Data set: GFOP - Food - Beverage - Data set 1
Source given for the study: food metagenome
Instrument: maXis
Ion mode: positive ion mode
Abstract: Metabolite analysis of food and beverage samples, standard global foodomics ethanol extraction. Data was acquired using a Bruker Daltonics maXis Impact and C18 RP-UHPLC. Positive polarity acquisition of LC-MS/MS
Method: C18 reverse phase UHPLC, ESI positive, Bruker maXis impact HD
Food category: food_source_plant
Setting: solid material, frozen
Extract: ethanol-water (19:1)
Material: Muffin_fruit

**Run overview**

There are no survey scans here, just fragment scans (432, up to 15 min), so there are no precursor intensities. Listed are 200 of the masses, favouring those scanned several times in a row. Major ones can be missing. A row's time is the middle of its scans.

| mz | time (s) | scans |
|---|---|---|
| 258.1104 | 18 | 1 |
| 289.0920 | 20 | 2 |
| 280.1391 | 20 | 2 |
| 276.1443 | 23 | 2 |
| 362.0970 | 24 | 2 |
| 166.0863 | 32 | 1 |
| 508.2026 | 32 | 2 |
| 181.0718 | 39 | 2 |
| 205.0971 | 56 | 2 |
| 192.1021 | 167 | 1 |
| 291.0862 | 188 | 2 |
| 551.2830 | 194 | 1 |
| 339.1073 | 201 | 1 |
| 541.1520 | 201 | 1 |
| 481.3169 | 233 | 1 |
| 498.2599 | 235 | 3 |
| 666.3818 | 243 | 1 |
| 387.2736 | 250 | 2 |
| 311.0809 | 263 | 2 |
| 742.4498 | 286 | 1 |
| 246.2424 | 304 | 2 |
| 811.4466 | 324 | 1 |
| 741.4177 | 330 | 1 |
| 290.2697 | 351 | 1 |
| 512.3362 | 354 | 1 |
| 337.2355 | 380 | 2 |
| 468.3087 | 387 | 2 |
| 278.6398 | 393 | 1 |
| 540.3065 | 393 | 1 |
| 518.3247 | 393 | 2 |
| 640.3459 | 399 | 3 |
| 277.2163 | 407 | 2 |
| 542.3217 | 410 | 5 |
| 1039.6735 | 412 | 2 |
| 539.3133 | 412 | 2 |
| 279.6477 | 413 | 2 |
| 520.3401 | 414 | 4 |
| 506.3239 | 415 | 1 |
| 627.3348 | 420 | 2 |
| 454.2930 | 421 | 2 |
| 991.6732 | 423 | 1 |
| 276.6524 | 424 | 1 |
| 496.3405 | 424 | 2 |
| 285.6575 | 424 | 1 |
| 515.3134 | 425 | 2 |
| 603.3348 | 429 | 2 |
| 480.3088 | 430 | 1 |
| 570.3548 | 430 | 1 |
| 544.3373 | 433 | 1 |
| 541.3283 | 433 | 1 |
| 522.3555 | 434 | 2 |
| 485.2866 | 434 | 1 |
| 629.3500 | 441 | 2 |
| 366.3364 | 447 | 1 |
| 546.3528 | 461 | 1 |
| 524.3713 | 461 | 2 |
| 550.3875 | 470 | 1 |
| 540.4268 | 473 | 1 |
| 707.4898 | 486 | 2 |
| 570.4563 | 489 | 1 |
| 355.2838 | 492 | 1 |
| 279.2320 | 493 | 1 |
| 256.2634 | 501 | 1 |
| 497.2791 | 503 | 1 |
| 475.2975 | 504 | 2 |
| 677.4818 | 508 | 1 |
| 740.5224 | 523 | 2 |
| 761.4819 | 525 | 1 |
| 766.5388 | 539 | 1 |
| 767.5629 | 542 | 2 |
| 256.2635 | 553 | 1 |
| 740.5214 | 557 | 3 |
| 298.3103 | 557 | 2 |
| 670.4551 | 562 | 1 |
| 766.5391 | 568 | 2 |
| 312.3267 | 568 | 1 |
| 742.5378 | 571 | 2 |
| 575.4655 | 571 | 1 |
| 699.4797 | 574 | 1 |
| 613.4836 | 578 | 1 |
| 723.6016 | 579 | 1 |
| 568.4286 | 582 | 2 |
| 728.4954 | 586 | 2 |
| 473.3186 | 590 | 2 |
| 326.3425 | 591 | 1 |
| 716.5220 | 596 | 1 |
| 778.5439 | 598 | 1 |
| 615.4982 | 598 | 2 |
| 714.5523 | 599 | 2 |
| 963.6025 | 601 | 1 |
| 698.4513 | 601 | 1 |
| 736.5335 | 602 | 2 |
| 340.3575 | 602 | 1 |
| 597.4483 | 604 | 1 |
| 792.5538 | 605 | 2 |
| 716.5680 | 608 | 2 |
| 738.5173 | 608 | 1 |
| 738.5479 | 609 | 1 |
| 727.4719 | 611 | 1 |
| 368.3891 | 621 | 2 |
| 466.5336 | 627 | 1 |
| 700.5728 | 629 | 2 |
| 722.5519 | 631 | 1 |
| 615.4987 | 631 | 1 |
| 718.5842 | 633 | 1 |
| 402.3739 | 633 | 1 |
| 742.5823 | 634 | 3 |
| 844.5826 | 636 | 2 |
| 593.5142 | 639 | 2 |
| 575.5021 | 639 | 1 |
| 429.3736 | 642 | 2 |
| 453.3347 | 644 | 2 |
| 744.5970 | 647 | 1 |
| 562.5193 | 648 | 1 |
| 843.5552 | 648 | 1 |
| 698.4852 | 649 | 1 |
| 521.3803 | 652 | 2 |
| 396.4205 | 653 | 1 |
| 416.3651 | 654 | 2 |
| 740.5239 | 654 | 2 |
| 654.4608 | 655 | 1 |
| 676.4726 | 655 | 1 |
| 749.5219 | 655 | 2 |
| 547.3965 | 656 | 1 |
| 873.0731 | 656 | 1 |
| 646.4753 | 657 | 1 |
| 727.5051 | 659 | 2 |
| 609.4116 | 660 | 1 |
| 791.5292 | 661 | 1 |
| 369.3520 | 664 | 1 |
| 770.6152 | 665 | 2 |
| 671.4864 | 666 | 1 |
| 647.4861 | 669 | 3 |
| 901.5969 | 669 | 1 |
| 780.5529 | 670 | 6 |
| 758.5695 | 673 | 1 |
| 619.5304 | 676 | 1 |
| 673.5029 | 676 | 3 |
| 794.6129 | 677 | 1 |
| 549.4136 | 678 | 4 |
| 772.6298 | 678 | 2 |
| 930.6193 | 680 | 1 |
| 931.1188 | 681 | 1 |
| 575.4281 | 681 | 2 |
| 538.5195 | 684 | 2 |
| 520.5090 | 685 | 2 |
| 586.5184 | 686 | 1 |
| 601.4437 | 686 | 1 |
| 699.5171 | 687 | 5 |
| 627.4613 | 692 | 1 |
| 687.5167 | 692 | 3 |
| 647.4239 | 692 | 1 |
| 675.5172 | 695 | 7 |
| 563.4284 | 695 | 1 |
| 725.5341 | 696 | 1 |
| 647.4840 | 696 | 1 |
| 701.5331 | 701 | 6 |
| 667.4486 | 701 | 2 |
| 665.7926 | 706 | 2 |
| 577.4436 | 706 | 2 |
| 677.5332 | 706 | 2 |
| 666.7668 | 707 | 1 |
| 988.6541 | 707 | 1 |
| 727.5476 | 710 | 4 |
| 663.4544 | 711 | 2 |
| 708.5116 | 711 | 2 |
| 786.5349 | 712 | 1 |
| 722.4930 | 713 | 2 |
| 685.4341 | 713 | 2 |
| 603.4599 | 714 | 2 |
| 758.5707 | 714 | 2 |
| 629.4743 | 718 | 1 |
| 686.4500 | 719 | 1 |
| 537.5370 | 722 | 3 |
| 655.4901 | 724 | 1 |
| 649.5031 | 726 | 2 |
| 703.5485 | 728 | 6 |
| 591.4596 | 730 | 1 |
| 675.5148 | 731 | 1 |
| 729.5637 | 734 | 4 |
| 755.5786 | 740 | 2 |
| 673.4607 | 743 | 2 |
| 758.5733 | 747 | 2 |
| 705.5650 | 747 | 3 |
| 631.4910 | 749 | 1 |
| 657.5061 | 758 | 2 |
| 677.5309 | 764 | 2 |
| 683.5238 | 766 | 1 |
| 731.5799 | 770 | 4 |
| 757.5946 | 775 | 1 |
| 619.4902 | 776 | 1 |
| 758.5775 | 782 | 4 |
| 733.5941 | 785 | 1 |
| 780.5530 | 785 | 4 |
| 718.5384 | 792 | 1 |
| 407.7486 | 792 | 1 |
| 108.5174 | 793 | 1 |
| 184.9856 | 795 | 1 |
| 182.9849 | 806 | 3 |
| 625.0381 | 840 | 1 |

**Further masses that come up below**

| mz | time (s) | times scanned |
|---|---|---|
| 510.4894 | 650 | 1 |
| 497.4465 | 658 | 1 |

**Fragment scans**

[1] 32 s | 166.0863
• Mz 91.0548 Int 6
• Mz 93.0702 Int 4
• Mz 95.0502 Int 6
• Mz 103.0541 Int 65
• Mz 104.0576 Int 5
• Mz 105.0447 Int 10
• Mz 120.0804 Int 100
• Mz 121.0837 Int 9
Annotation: Putatively Phenylalanine (C9H11NO2, [M+H]+): NC(Cc1ccccc1)C(=O)O. (Organic acids and derivatives / Carboxylic acids and derivatives).
Assigned peaks:
120.0804: C8H10N+ phenylalanine immonium
103.0541: C8H7+
93.0702: C7H9+ (piece *Cc1ccccc1)
91.0548: C7H7+ benzyl/tropylium

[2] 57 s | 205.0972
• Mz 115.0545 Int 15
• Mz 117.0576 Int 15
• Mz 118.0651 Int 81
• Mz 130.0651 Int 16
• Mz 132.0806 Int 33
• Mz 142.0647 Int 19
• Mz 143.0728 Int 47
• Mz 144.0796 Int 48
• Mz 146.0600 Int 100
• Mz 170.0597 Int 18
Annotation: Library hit: Tryptophan; C11H12N2O2; [M+H]+; c1cccc2c(CC(N)C(=O)O)c[nH]c12. Class: Organoheterocyclic compounds > Indoles and derivatives.
Assigned peaks:
170.0597: C11H8NO+
146.0600: C9H8NO+
143.0728: C10H9N+•
142.0647: C10H8N+
132.0806: C9H10N+ (piece *Cc1c[nH]c2ccccc12)
130.0651: C9H8N+ indolylmethyl (quinolinium)
118.0651: C8H8N+ (piece *c1c[nH]c2ccccc12)
117.0576: C8H7N+•
115.0545: C9H7+

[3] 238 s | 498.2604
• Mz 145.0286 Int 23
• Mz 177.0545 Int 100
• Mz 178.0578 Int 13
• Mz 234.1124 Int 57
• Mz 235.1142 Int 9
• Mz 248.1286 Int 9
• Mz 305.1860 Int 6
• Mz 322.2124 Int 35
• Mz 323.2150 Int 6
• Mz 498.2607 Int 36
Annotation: Neutral formula C27H35N3O6 ([M+H]+); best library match Di-feruloyl-spermidine, SMILES COc1cc(C=CC(=O)NCCCCNCCCNC(=O)C=Cc2ccc(O)c(OC)c2)ccc1O. (Phenols).
Assigned peaks:
498.2607: C27H36N3O6+ precursor
322.2124: C17H28N3O3+
305.1860: C17H25N2O3+
234.1124: C13H16NO3+ (piece *CCCNC(=O)C=Cc1ccc(O)c(OC)c1)
177.0545: C10H9O3+ feruloyl acylium
145.0286: C9H5O2+

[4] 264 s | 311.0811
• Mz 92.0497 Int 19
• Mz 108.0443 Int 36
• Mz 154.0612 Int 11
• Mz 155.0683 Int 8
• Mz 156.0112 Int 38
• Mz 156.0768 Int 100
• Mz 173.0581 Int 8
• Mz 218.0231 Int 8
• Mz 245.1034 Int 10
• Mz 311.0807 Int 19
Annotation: [M+H]+ of C12H14N4O4S, probably Sulfadimethoxine, COc1cc(NS(=O)(=O)c2ccc(N)cc2)nc(OC)n1. Estimated probability 0.79. Class: Benzene and substituted derivatives.
Assigned peaks:
311.0807: C12H15N4O4S+ precursor
245.1034: C12H13N4O2+
218.0231: C6H8N3O4S+ (piece *S(=O)(=O)Nc1cc(OC)nc(OC)n1)
156.0768: C6H10N3O2+ (piece *Nc1cc(OC)nc(OC)n1)
156.0112: C6H6NO2S+ (piece *S(=O)(=O)c1ccc(N)cc1)
154.0612: C6H8N3O2+ (piece *Nc1cc(OC)nc(OC)n1)
108.0443: C6H6NO+
92.0497: C6H6N+ (piece *c1ccc(N)cc1)
Possible structures for C12H14N4O4S [M+H]+ (probability):
Sulfadimethoxine, COc1cc(NS(=O)(=O)c2ccc(N)cc2)nc(OC)n1: 79%
sulphamoprine, COc1cc(OC)nc(NS(=O)(=O)c2ccc(N)cc2)n1: 9%
Sulfadoxine, COc1ncnc(NS(=O)(=O)c2ccc(N)cc2)c1OC: 5%
none of these: 7%

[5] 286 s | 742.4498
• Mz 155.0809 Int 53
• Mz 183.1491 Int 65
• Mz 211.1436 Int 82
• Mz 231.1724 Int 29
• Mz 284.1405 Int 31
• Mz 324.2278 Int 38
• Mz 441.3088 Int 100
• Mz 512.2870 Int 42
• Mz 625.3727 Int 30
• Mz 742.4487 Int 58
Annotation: [M+H]+ of C38H59N7O8; a weak lead is CCC(C)C(NC(=O)C(NC(=O)C1CCCN1C(=O)C(Cc1ccccc1)NC(=O)C1CCCN1C(=O)CN)C(C)CC)C(=O)NC(C(=O)O)C(C)C or something close to it. Estimated probability 0.52. Class: Polypeptides.
Assigned peaks:
742.4487: C38H60N7O8+ precursor
512.2870: C27H38N5O5+
324.2278: C17H30N3O3+
284.1405: C18H20O3+•
231.1724: C14H21N3+•
211.1436: C11H19N2O2+
183.1491: C10H19N2O+
155.0809: C7H11N2O2+
Possible structures for C38H59N7O8 [M+H]+ (probability):
CCC(C)C(NC(=O)C(NC(=O)C1CCCN1C(=O)C(Cc1ccccc1)NC(=O)C1CCCN1C(=O)CN)C(C)CC)C(=O)NC(C(=O)O)C(C)C: 42%
CCC(C)C(NC(=O)C1CCCN1C(=O)C(Cc1ccccc1)NC(=O)C1CCCN1C(=O)CN)C(=O)NC(CC(C)C)C(=O)NC(C(=O)O)C(C)C: 12%
none of these: 46%

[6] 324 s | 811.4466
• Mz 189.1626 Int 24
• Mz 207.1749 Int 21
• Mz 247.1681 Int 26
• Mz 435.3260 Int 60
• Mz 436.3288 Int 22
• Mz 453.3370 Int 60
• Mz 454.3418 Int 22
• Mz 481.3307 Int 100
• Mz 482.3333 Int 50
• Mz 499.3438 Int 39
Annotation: [M+H]+ of C42H66O15; a weak lead is Esculentoside C, COC(=O)C1(C)CCC2(C(=O)O)CCC3(C)C(=CCC4C5(C)CCC(OC6OCC(OC7OC(CO)C(O)C(O)C7O)C(O)C6O)C(C)(CO)C5CCC43C)C2C1 or something close to it. Estimated probability 0.52. Class: Prenol lipids.
Assigned peaks:
481.3307: C31H45O4+
453.3370: C30H45O3+
435.3260: C30H43O2+
207.1749: C14H23O+
Possible structures for C42H66O15 [M+H]+ (probability):
Esculentoside C, COC(=O)C1(C)CCC2(C(=O)O)CCC3(C)C(=CCC4C5(C)CCC(OC6OCC(OC7OC(CO)C(O)C(O)C7O)C(O)C6O)C(C)(CO)C5CCC43C)C2C1: 25%
COC(=O)C1(C)CCC2(C(=O)OC3OC(CO)C(O)C(O)C3O)CCC3(C)C(=CCC4C5(C)CCC(OC6OCC(O)C(O)C6O)C(C)(CO)C5CCC43C)C2C1: 25%
COC(=O)C1(C)CCC2(C(=O)O)CCC3(C)C(=CCC4C5(C)CCC(OC6OCC(O)C(O)C6OC6OC(CO)C(O)C(O)C6O)C(C)(CO)C5CCC43C)C2C1: 7%
none of these: 43%

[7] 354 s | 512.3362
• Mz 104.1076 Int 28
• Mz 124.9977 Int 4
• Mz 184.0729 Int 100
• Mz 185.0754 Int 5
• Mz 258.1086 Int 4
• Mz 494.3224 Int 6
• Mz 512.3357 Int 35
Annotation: A weak lead: LPC 16:0;O, C24H50NO8P, [M+H]+. Estimated probability 0.99.
Assigned peaks:
512.3357: C24H51NO8P+ precursor
494.3224: C24H49NO7P+
184.0729: C5H15NO4P+
104.1076: C5H14NO+

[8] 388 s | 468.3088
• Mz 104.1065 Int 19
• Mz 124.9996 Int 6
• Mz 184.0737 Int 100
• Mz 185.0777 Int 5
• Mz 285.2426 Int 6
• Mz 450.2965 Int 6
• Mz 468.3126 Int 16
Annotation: lysophosphatidylcholine; LPC 14:0; C22H46NO7P; [M+H]+.
Assigned peaks:
468.3126: C22H47NO7P+ precursor
450.2965: C22H45NO6P+
285.2426: C17H33O3+
184.0737: C5H15NO4P+
124.9996: C2H6O4P+
104.1065: C5H14NO+

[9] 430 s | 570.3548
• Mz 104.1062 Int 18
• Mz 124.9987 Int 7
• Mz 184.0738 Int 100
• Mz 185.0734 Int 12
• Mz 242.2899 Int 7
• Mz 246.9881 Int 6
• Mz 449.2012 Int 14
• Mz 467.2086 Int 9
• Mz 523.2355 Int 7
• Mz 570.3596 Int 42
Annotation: [M+H]+ of LPC 22:5, C30H52NO7P (rule-based lipid annotation). Double-bond position and branching are not determined.
Assigned peaks:
570.3596: C30H53NO7P+ precursor
184.0738: C5H15NO4P+
104.1062: C5H14NO+

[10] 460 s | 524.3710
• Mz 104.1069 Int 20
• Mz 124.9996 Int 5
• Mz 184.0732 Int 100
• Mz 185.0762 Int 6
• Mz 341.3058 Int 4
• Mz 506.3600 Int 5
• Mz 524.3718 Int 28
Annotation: lysophosphatidylcholine; LPC 18:0; C26H54NO7P; [M+H]+. Branching and the place of the chain on the backbone are not determined.
Assigned peaks:
524.3718: C26H55NO7P+ precursor
506.3600: C26H53NO6P+
341.3058: C21H41O3+
184.0732: C5H15NO4P+
124.9996: C2H6O4P+
104.1069: C5H14NO+

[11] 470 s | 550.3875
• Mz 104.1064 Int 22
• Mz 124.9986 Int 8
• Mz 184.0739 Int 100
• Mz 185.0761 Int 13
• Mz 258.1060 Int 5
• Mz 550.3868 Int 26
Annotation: lysophosphatidylcholine; LPC 20:1; C28H56NO7P; [M+H]+.
Assigned peaks:
550.3868: C28H57NO7P+ precursor
184.0739: C5H15NO4P+
104.1064: C5H14NO+

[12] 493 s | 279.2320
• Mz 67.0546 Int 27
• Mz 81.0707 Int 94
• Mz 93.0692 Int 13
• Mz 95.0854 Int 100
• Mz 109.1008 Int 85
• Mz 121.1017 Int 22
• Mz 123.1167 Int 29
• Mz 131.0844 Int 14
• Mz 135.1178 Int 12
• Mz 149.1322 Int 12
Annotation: Probably FA 18:3, C18H30O2, as [M+H]+. Estimated probability 0.81.
Assigned peaks:
149.1322: C11H17+
123.1167: C9H15+
121.1017: C9H13+
109.1008: C8H13+
95.0854: C7H11+
93.0692: C7H9+
81.0707: C6H9+
67.0546: C5H7+

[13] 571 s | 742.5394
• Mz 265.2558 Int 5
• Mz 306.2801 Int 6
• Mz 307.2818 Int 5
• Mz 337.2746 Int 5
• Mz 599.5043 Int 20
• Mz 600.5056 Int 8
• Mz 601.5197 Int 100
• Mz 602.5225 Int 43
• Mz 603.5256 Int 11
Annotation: Fragments are those of a phosphatidylethanolamine. Mass fits PE 36:3, C41H76NO8P, as [M+H]+.
Assigned peaks:
601.5197: C39H69O4+
599.5043: C39H67O4+
337.2746: C21H37O3+
306.2801: C20H36NO+

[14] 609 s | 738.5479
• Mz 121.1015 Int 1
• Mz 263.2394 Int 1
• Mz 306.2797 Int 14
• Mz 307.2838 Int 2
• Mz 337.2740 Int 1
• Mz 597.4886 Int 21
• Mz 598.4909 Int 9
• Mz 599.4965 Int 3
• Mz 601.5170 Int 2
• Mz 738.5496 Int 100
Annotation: [M+Na]+ of HexCer 34:1;O3, C40H77NO9. Another ion of the same compound would help confirm this. Estimated probability 0.90.
Assigned peaks:
738.5496: C40H77NNaO9+ precursor
597.4886: C39H65O4+
337.2740: C21H37O3+
306.2797: C20H36NO+
121.1015: C9H13+

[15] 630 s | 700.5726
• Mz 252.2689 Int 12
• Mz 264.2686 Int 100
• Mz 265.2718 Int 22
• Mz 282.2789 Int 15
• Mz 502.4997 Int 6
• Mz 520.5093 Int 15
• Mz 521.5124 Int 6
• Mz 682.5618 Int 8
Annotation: The fragments point to hexosylceramide: HexCer 18:1;O2/16:0, C40H77NO8, [M+H]+. Double-bond positions are not determined.
Assigned peaks:
682.5618: C40H76NO7+
520.5093: C34H66NO2+
502.4997: C34H64NO+
282.2789: C18H36NO+
264.2686: C18H34N+
252.2689: C17H34N+

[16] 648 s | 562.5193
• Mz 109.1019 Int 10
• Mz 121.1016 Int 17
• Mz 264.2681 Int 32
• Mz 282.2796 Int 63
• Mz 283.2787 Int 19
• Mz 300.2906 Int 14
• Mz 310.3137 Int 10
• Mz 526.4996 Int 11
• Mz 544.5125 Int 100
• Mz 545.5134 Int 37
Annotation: [M+H]+ of Cer 18:1;O2/18:2, C36H67NO3 (rule-based lipid annotation).
Assigned peaks:
526.4996: C36H64NO+
300.2906: C18H38NO2+
282.2796: C18H36NO+
264.2681: C18H34N+
121.1016: C9H13+
109.1019: C8H13+

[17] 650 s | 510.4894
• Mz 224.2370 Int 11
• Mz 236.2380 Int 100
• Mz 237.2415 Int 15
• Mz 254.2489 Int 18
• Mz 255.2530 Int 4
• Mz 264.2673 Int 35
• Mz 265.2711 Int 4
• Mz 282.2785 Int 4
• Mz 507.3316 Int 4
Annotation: Level 3: Cer 32:1;O2 | C32H63NO3 | [M+H]+.
Assigned peaks:
282.2785: C18H36NO+
236.2380: C16H30N+
224.2370: C15H30N+

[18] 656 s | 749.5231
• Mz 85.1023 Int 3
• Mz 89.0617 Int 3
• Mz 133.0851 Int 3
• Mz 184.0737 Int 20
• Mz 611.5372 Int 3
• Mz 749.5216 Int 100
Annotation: A weak lead: SM 37:7;O3, C42H73N2O7P, [M+H]+. Estimated probability 0.53.
Assigned peaks:
749.5216: C42H74N2O7P+ precursor
184.0737: C5H15NO4P+

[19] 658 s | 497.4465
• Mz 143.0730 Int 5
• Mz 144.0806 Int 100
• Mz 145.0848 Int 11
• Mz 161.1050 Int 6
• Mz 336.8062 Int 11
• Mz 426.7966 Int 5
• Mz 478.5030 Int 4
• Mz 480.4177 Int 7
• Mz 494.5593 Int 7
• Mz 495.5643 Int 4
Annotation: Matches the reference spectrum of Tricosanoic acid tryptamide. Formula C33H56N2O, ion [M+H]+, structure CCCCCCCCCCCCCCCCCCCCCCC(=O)NCCc1c[nH]c2ccccc12. Branching and double-bond position are not determined by this spectrum. Compound class: Indoles and derivatives.
Assigned peaks:
144.0806: C10H10N+

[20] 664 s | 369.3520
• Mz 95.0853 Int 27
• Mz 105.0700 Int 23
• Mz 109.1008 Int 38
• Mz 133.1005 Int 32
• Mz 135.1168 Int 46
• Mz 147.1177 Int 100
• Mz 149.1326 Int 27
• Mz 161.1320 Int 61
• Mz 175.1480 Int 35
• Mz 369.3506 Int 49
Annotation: Tentatively Cholesterol, CC(C)CCCC(C)C1CCC2C3CC=C4CC(O)CCC4(C)C3CCC12C (C27H46O, [M+H-H2O]+). Estimated probability 0.60. Class: Steroids and steroid derivatives.
Assigned peaks:
369.3506: C27H45+ precursor
175.1480: C13H19+
161.1320: C12H17+
149.1326: C11H17+
147.1177: C11H15+
135.1168: C10H15+
133.1005: C10H13+
109.1008: C8H13+
105.0700: C8H9+
95.0853: C7H11+
Possible structures for C27H46O [M+H-H2O]+ (probability):
Cholesterol, CC(C)CCCC(C)C1CCC2C3CC=C4CC(O)CCC4(C)C3CCC12C: 60%
none of these: 40%

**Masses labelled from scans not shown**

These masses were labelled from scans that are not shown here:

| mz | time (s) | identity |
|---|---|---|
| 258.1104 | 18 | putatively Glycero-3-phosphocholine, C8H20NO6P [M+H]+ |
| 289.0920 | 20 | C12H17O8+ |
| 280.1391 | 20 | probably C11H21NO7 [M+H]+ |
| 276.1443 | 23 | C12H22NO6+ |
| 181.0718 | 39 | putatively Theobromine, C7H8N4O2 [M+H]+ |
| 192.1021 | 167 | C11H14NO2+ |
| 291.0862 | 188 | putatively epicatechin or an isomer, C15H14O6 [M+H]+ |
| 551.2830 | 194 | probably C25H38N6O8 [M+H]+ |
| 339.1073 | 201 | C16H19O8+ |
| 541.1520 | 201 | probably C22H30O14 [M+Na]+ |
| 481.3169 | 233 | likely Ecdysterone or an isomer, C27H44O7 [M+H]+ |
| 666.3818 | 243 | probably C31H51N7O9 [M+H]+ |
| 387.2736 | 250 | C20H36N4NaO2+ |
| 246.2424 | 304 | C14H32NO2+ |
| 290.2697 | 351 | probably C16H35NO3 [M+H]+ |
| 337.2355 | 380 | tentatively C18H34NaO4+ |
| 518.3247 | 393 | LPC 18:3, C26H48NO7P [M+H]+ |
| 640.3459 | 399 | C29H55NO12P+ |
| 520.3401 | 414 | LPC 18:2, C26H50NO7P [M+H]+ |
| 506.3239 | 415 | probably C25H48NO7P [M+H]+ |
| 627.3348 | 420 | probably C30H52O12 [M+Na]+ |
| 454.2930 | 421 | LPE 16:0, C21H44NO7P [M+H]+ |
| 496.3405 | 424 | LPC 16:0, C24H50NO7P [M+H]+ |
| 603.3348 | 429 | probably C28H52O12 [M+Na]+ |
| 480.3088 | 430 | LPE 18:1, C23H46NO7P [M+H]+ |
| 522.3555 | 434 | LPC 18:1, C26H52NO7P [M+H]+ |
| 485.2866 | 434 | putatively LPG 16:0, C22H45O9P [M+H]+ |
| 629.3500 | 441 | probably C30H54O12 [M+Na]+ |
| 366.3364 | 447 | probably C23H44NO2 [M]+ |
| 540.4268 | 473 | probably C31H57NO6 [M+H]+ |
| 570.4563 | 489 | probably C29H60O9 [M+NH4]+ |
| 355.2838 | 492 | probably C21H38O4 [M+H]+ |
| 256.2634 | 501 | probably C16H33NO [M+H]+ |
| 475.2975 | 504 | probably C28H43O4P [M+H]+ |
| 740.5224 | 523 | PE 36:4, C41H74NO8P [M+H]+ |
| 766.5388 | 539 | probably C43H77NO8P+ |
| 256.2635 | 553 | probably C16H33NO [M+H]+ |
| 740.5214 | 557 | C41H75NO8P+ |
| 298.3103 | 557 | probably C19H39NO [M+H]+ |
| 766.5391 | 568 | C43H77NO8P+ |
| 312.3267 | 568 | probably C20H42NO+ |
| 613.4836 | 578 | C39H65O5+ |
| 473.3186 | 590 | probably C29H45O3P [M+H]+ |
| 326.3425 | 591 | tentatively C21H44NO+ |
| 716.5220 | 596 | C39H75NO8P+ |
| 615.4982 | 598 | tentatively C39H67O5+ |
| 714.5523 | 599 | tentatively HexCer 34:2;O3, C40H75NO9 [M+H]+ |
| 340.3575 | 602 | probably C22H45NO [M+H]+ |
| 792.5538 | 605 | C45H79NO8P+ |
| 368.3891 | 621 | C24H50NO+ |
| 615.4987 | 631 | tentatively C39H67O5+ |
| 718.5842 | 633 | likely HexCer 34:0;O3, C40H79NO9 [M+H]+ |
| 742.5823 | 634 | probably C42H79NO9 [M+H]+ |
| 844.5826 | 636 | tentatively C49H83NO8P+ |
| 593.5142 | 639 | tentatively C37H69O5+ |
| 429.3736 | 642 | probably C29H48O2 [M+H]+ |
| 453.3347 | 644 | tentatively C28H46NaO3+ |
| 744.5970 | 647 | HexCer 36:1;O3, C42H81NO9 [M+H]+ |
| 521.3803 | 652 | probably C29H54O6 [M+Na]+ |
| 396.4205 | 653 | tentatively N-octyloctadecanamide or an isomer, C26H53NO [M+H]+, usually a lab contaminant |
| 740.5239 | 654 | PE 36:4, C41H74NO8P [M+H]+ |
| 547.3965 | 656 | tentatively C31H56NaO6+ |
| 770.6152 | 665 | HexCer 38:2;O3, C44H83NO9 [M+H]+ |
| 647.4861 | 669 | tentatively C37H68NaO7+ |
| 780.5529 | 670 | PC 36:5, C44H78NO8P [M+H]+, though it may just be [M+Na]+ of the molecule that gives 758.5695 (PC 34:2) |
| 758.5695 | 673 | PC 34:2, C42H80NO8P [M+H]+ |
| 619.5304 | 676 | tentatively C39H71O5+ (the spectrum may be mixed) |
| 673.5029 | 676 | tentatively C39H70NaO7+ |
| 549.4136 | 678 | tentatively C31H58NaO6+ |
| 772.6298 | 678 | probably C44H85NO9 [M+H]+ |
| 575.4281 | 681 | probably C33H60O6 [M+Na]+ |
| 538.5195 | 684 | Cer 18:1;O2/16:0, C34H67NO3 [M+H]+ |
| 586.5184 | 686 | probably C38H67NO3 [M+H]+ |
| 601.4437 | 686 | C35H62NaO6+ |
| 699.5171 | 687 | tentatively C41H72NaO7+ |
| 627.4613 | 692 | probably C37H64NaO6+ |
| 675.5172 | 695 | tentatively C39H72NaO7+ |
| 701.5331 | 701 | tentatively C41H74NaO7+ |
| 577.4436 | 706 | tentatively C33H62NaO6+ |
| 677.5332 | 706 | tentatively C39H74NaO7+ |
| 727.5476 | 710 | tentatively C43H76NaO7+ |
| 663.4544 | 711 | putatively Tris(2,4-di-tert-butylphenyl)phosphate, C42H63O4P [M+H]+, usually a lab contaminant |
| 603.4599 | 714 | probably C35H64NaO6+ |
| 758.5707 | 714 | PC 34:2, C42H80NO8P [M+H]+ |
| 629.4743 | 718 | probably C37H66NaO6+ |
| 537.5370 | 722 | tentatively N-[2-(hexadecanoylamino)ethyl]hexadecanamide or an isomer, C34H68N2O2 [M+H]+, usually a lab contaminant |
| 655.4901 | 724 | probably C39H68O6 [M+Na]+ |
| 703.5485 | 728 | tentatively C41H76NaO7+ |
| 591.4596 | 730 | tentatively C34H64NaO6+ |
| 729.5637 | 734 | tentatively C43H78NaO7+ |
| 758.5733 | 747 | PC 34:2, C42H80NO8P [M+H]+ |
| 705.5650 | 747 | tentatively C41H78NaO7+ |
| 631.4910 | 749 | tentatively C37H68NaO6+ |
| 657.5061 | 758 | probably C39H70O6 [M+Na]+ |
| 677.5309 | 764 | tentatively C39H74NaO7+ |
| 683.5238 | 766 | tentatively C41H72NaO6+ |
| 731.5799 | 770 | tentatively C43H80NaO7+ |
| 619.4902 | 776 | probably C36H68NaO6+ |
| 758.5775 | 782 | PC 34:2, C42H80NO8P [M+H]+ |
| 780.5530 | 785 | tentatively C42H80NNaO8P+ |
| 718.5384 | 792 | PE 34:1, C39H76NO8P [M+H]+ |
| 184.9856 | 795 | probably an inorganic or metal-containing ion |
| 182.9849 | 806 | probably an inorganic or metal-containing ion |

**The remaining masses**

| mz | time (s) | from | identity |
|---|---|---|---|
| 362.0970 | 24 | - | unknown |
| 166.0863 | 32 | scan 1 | putatively Phenylalanine, C9H11NO2 [M+H]+ |
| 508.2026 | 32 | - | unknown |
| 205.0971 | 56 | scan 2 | putatively Tryptophan, C11H12N2O2 [M+H]+ |
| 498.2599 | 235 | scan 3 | putatively Di-feruloyl-spermidine, C27H35N3O6 [M+H]+ |
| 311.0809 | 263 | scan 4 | likely Sulfadimethoxine, C12H14N4O4S [M+H]+, often an added standard |
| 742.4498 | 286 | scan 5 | tentatively CCC(C)C(NC(=O)C(NC(=O)C1CCCN1C(=O)C(Cc1ccccc1)NC(=O)C1CCCN1C(=O)CN)C(C)CC)C(=O)NC(C(=O)O)C(C)C or an isomer, C38H59N7O8 [M+H]+ |
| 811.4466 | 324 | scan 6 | tentatively Esculentoside C or an isomer, C42H66O15 [M+H]+ |
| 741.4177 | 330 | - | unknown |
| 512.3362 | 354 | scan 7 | tentatively LPC 16:0;O, C24H50NO8P [M+H]+ |
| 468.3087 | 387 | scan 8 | LPC 14:0, C22H46NO7P [M+H]+ |
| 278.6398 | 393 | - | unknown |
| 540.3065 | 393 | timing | probably [M+Na]+ of the molecule that gives 518.3247 (LPC 18:3) |
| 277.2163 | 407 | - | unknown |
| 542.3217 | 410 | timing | probably [M+Na]+ of the molecule that gives 520.3401 (LPC 18:2) |
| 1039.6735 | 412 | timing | probably [2M+H]+ of the molecule that gives 520.3401 (LPC 18:2) |
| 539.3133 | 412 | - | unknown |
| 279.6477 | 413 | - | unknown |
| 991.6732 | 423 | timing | probably [2M+H]+ of the molecule that gives 496.3405 (LPC 16:0) |
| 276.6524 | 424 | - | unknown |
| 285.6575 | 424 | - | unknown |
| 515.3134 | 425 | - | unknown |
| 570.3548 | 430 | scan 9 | LPC 22:5, C30H52NO7P [M+H]+ |
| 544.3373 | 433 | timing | probably [M+Na]+ of the molecule that gives 522.3555 (LPC 18:1) |
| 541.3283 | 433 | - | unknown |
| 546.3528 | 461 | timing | probably [M+Na]+ of the molecule that gives 524.3713 (LPC 18:0) |
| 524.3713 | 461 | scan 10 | LPC 18:0, C26H54NO7P [M+H]+ |
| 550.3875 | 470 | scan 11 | LPC 20:1, C28H56NO7P [M+H]+ |
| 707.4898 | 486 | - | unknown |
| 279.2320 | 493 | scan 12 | likely FA 18:3, C18H30O2 [M+H]+ |
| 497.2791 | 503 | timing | probably [M+Na]+ of the molecule that gives 475.2975 (C28H43O4P) |
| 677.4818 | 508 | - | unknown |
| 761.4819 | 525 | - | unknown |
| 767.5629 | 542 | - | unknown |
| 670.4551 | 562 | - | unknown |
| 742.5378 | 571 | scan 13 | PE 36:3, C41H76NO8P [M+H]+ |
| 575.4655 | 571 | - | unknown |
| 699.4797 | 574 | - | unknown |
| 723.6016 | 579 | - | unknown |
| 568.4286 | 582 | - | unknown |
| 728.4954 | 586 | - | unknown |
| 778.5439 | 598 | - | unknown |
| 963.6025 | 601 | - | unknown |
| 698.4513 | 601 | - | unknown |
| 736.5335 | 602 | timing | probably [M+Na]+ of the molecule that gives 714.5523 (tentatively HexCer 34:2;O3) |
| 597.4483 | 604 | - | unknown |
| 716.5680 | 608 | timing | probably [M+H]+ of the molecule that gives 738.5479 (likely HexCer 34:1;O3) |
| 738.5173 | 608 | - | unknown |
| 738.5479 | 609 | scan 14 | likely HexCer 34:1;O3, C40H77NO9 [M+Na]+ |
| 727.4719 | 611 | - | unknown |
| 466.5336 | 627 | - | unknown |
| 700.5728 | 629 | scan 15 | HexCer 18:1;O2/16:0, C40H77NO8 [M+H]+ |
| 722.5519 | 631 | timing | probably [M+Na]+ of the molecule that gives 700.5728 (HexCer 18:1;O2/16:0) |
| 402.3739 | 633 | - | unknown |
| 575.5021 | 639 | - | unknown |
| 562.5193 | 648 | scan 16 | Cer 18:1;O2/18:2, C36H67NO3 [M+H]+ |
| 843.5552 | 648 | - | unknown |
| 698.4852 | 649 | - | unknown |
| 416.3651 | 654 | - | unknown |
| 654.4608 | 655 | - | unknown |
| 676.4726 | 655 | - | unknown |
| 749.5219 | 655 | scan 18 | tentatively SM 37:7;O3, C42H73N2O7P [M+H]+ |
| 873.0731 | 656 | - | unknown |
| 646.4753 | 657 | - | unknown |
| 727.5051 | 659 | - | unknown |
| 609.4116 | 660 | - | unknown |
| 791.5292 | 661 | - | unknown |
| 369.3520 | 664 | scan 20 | tentatively Cholesterol, C27H46O [M+H-H2O]+ |
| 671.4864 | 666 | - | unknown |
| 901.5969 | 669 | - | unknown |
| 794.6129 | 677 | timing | probably [M+Na]+ of the molecule that gives 772.6298 (C44H85NO9) |
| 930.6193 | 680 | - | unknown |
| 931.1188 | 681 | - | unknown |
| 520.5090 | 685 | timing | probably [M+H-H2O]+ of the molecule that gives 538.5195 (Cer 18:1;O2/16:0) |
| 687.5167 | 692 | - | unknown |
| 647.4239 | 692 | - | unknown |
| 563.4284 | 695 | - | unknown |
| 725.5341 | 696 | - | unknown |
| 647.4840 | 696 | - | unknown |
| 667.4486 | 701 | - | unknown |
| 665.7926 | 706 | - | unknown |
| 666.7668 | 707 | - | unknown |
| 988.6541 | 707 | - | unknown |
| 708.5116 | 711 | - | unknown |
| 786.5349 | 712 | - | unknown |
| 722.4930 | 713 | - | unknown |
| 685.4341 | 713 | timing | probably [M+Na]+ of the molecule that gives 663.4544 (putatively Tris(2,4-di-tert-butylphenyl)phosphate), usually a lab contaminant |
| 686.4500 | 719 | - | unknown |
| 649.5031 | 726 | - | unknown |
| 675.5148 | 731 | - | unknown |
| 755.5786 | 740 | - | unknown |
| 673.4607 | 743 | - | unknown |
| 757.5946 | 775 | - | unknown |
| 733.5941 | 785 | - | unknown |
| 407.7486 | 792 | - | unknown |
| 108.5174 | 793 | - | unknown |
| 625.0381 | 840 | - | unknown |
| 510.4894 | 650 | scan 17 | Cer 32:1;O2, C32H63NO3 [M+H]+ |
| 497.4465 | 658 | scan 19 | putatively Tricosanoic acid tryptamide or an isomer, C33H56N2O [M+H]+ |

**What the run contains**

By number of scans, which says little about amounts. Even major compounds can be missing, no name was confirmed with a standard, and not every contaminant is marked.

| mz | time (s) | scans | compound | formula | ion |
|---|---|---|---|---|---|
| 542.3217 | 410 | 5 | LPC 18:2 | C26H50NO7P | probably [M+Na]+ |
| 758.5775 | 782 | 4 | PC 34:2 | C42H80NO8P | [M+H]+ |
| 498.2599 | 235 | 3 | putatively Di-feruloyl-spermidine | C27H35N3O6 | [M+H]+ |
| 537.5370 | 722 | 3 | tentatively N-[2-(hexadecanoylamino)ethyl]hexadecanamide or an isomer, usually a lab contaminant | C34H68N2O2 | [M+H]+ |
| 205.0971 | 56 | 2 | putatively Tryptophan | C11H12N2O2 | [M+H]+ |
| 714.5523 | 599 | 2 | tentatively HexCer 34:2;O3 | C40H75NO9 | [M+H]+ |
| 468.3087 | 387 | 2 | LPC 14:0 | C22H46NO7P | [M+H]+ |
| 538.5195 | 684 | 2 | Cer 18:1;O2/16:0 | C34H67NO3 | [M+H]+ |
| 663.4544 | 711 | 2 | putatively Tris(2,4-di-tert-butylphenyl)phosphate, usually a lab contaminant | C42H63O4P | [M+H]+ |
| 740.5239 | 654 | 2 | PE 36:4 | C41H74NO8P | [M+H]+ |
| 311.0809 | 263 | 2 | likely Sulfadimethoxine, often an added standard | C12H14N4O4S | [M+H]+ |
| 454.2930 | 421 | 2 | LPE 16:0 | C21H44NO7P | [M+H]+ |
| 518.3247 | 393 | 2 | LPC 18:3 | C26H48NO7P | [M+H]+ |
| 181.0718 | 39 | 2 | putatively Theobromine | C7H8N4O2 | [M+H]+ |
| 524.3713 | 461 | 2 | LPC 18:0 | C26H54NO7P | [M+H]+ |
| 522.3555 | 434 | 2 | LPC 18:1 | C26H52NO7P | [M+H]+ |
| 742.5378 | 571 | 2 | PE 36:3 | C41H76NO8P | [M+H]+ |
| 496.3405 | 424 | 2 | LPC 16:0 | C24H50NO7P | [M+H]+ |
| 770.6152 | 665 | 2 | HexCer 38:2;O3 | C44H83NO9 | [M+H]+ |
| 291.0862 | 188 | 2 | putatively epicatechin or an isomer | C15H14O6 | [M+H]+ |
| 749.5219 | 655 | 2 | tentatively SM 37:7;O3 | C42H73N2O7P | [M+H]+ |
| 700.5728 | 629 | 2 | HexCer 18:1;O2/16:0 | C40H77NO8 | [M+H]+ |
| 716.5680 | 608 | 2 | likely HexCer 34:1;O3 | C40H77NO9 | probably [M+H]+ |
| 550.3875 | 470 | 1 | LPC 20:1 | C28H56NO7P | [M+H]+ |
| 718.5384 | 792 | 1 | PE 34:1 | C39H76NO8P | [M+H]+ |
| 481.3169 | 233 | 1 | likely Ecdysterone or an isomer | C27H44O7 | [M+H]+ |
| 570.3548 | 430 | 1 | LPC 22:5 | C30H52NO7P | [M+H]+ |
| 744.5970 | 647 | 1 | HexCer 36:1;O3 | C42H81NO9 | [M+H]+ |
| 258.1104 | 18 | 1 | putatively Glycero-3-phosphocholine | C8H20NO6P | [M+H]+ |
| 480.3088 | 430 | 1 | LPE 18:1 | C23H46NO7P | [M+H]+ |
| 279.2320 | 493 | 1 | likely FA 18:3 | C18H30O2 | [M+H]+ |
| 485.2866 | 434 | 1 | putatively LPG 16:0 | C22H45O9P | [M+H]+ |
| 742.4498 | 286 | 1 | tentatively CCC(C)C(NC(=O)C(NC(=O)C1CCCN1C(=O)C(Cc1ccccc1)NC(=O)C1CCCN1C(=O)CN)C(C)CC)C(=O)NC(C(=O)O)C(C)C or an isomer | C38H59N7O8 | [M+H]+ |
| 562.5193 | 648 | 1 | Cer 18:1;O2/18:2 | C36H67NO3 | [M+H]+ |
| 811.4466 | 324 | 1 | tentatively Esculentoside C or an isomer | C42H66O15 | [M+H]+ |
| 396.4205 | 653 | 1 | tentatively N-octyloctadecanamide or an isomer, usually a lab contaminant | C26H53NO | [M+H]+ |
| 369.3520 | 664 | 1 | tentatively Cholesterol | C27H46O | [M+H-H2O]+ |
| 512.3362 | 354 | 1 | tentatively LPC 16:0;O | C24H50NO8P | [M+H]+ |
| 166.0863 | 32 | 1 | putatively Phenylalanine | C9H11NO2 | [M+H]+ |
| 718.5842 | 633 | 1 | likely HexCer 34:0;O3 | C40H79NO9 | [M+H]+ |
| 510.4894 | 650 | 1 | Cer 32:1;O2 | C32H63NO3 | [M+H]+ |
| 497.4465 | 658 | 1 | putatively Tricosanoic acid tryptamide or an isomer | C33H56N2O | [M+H]+ |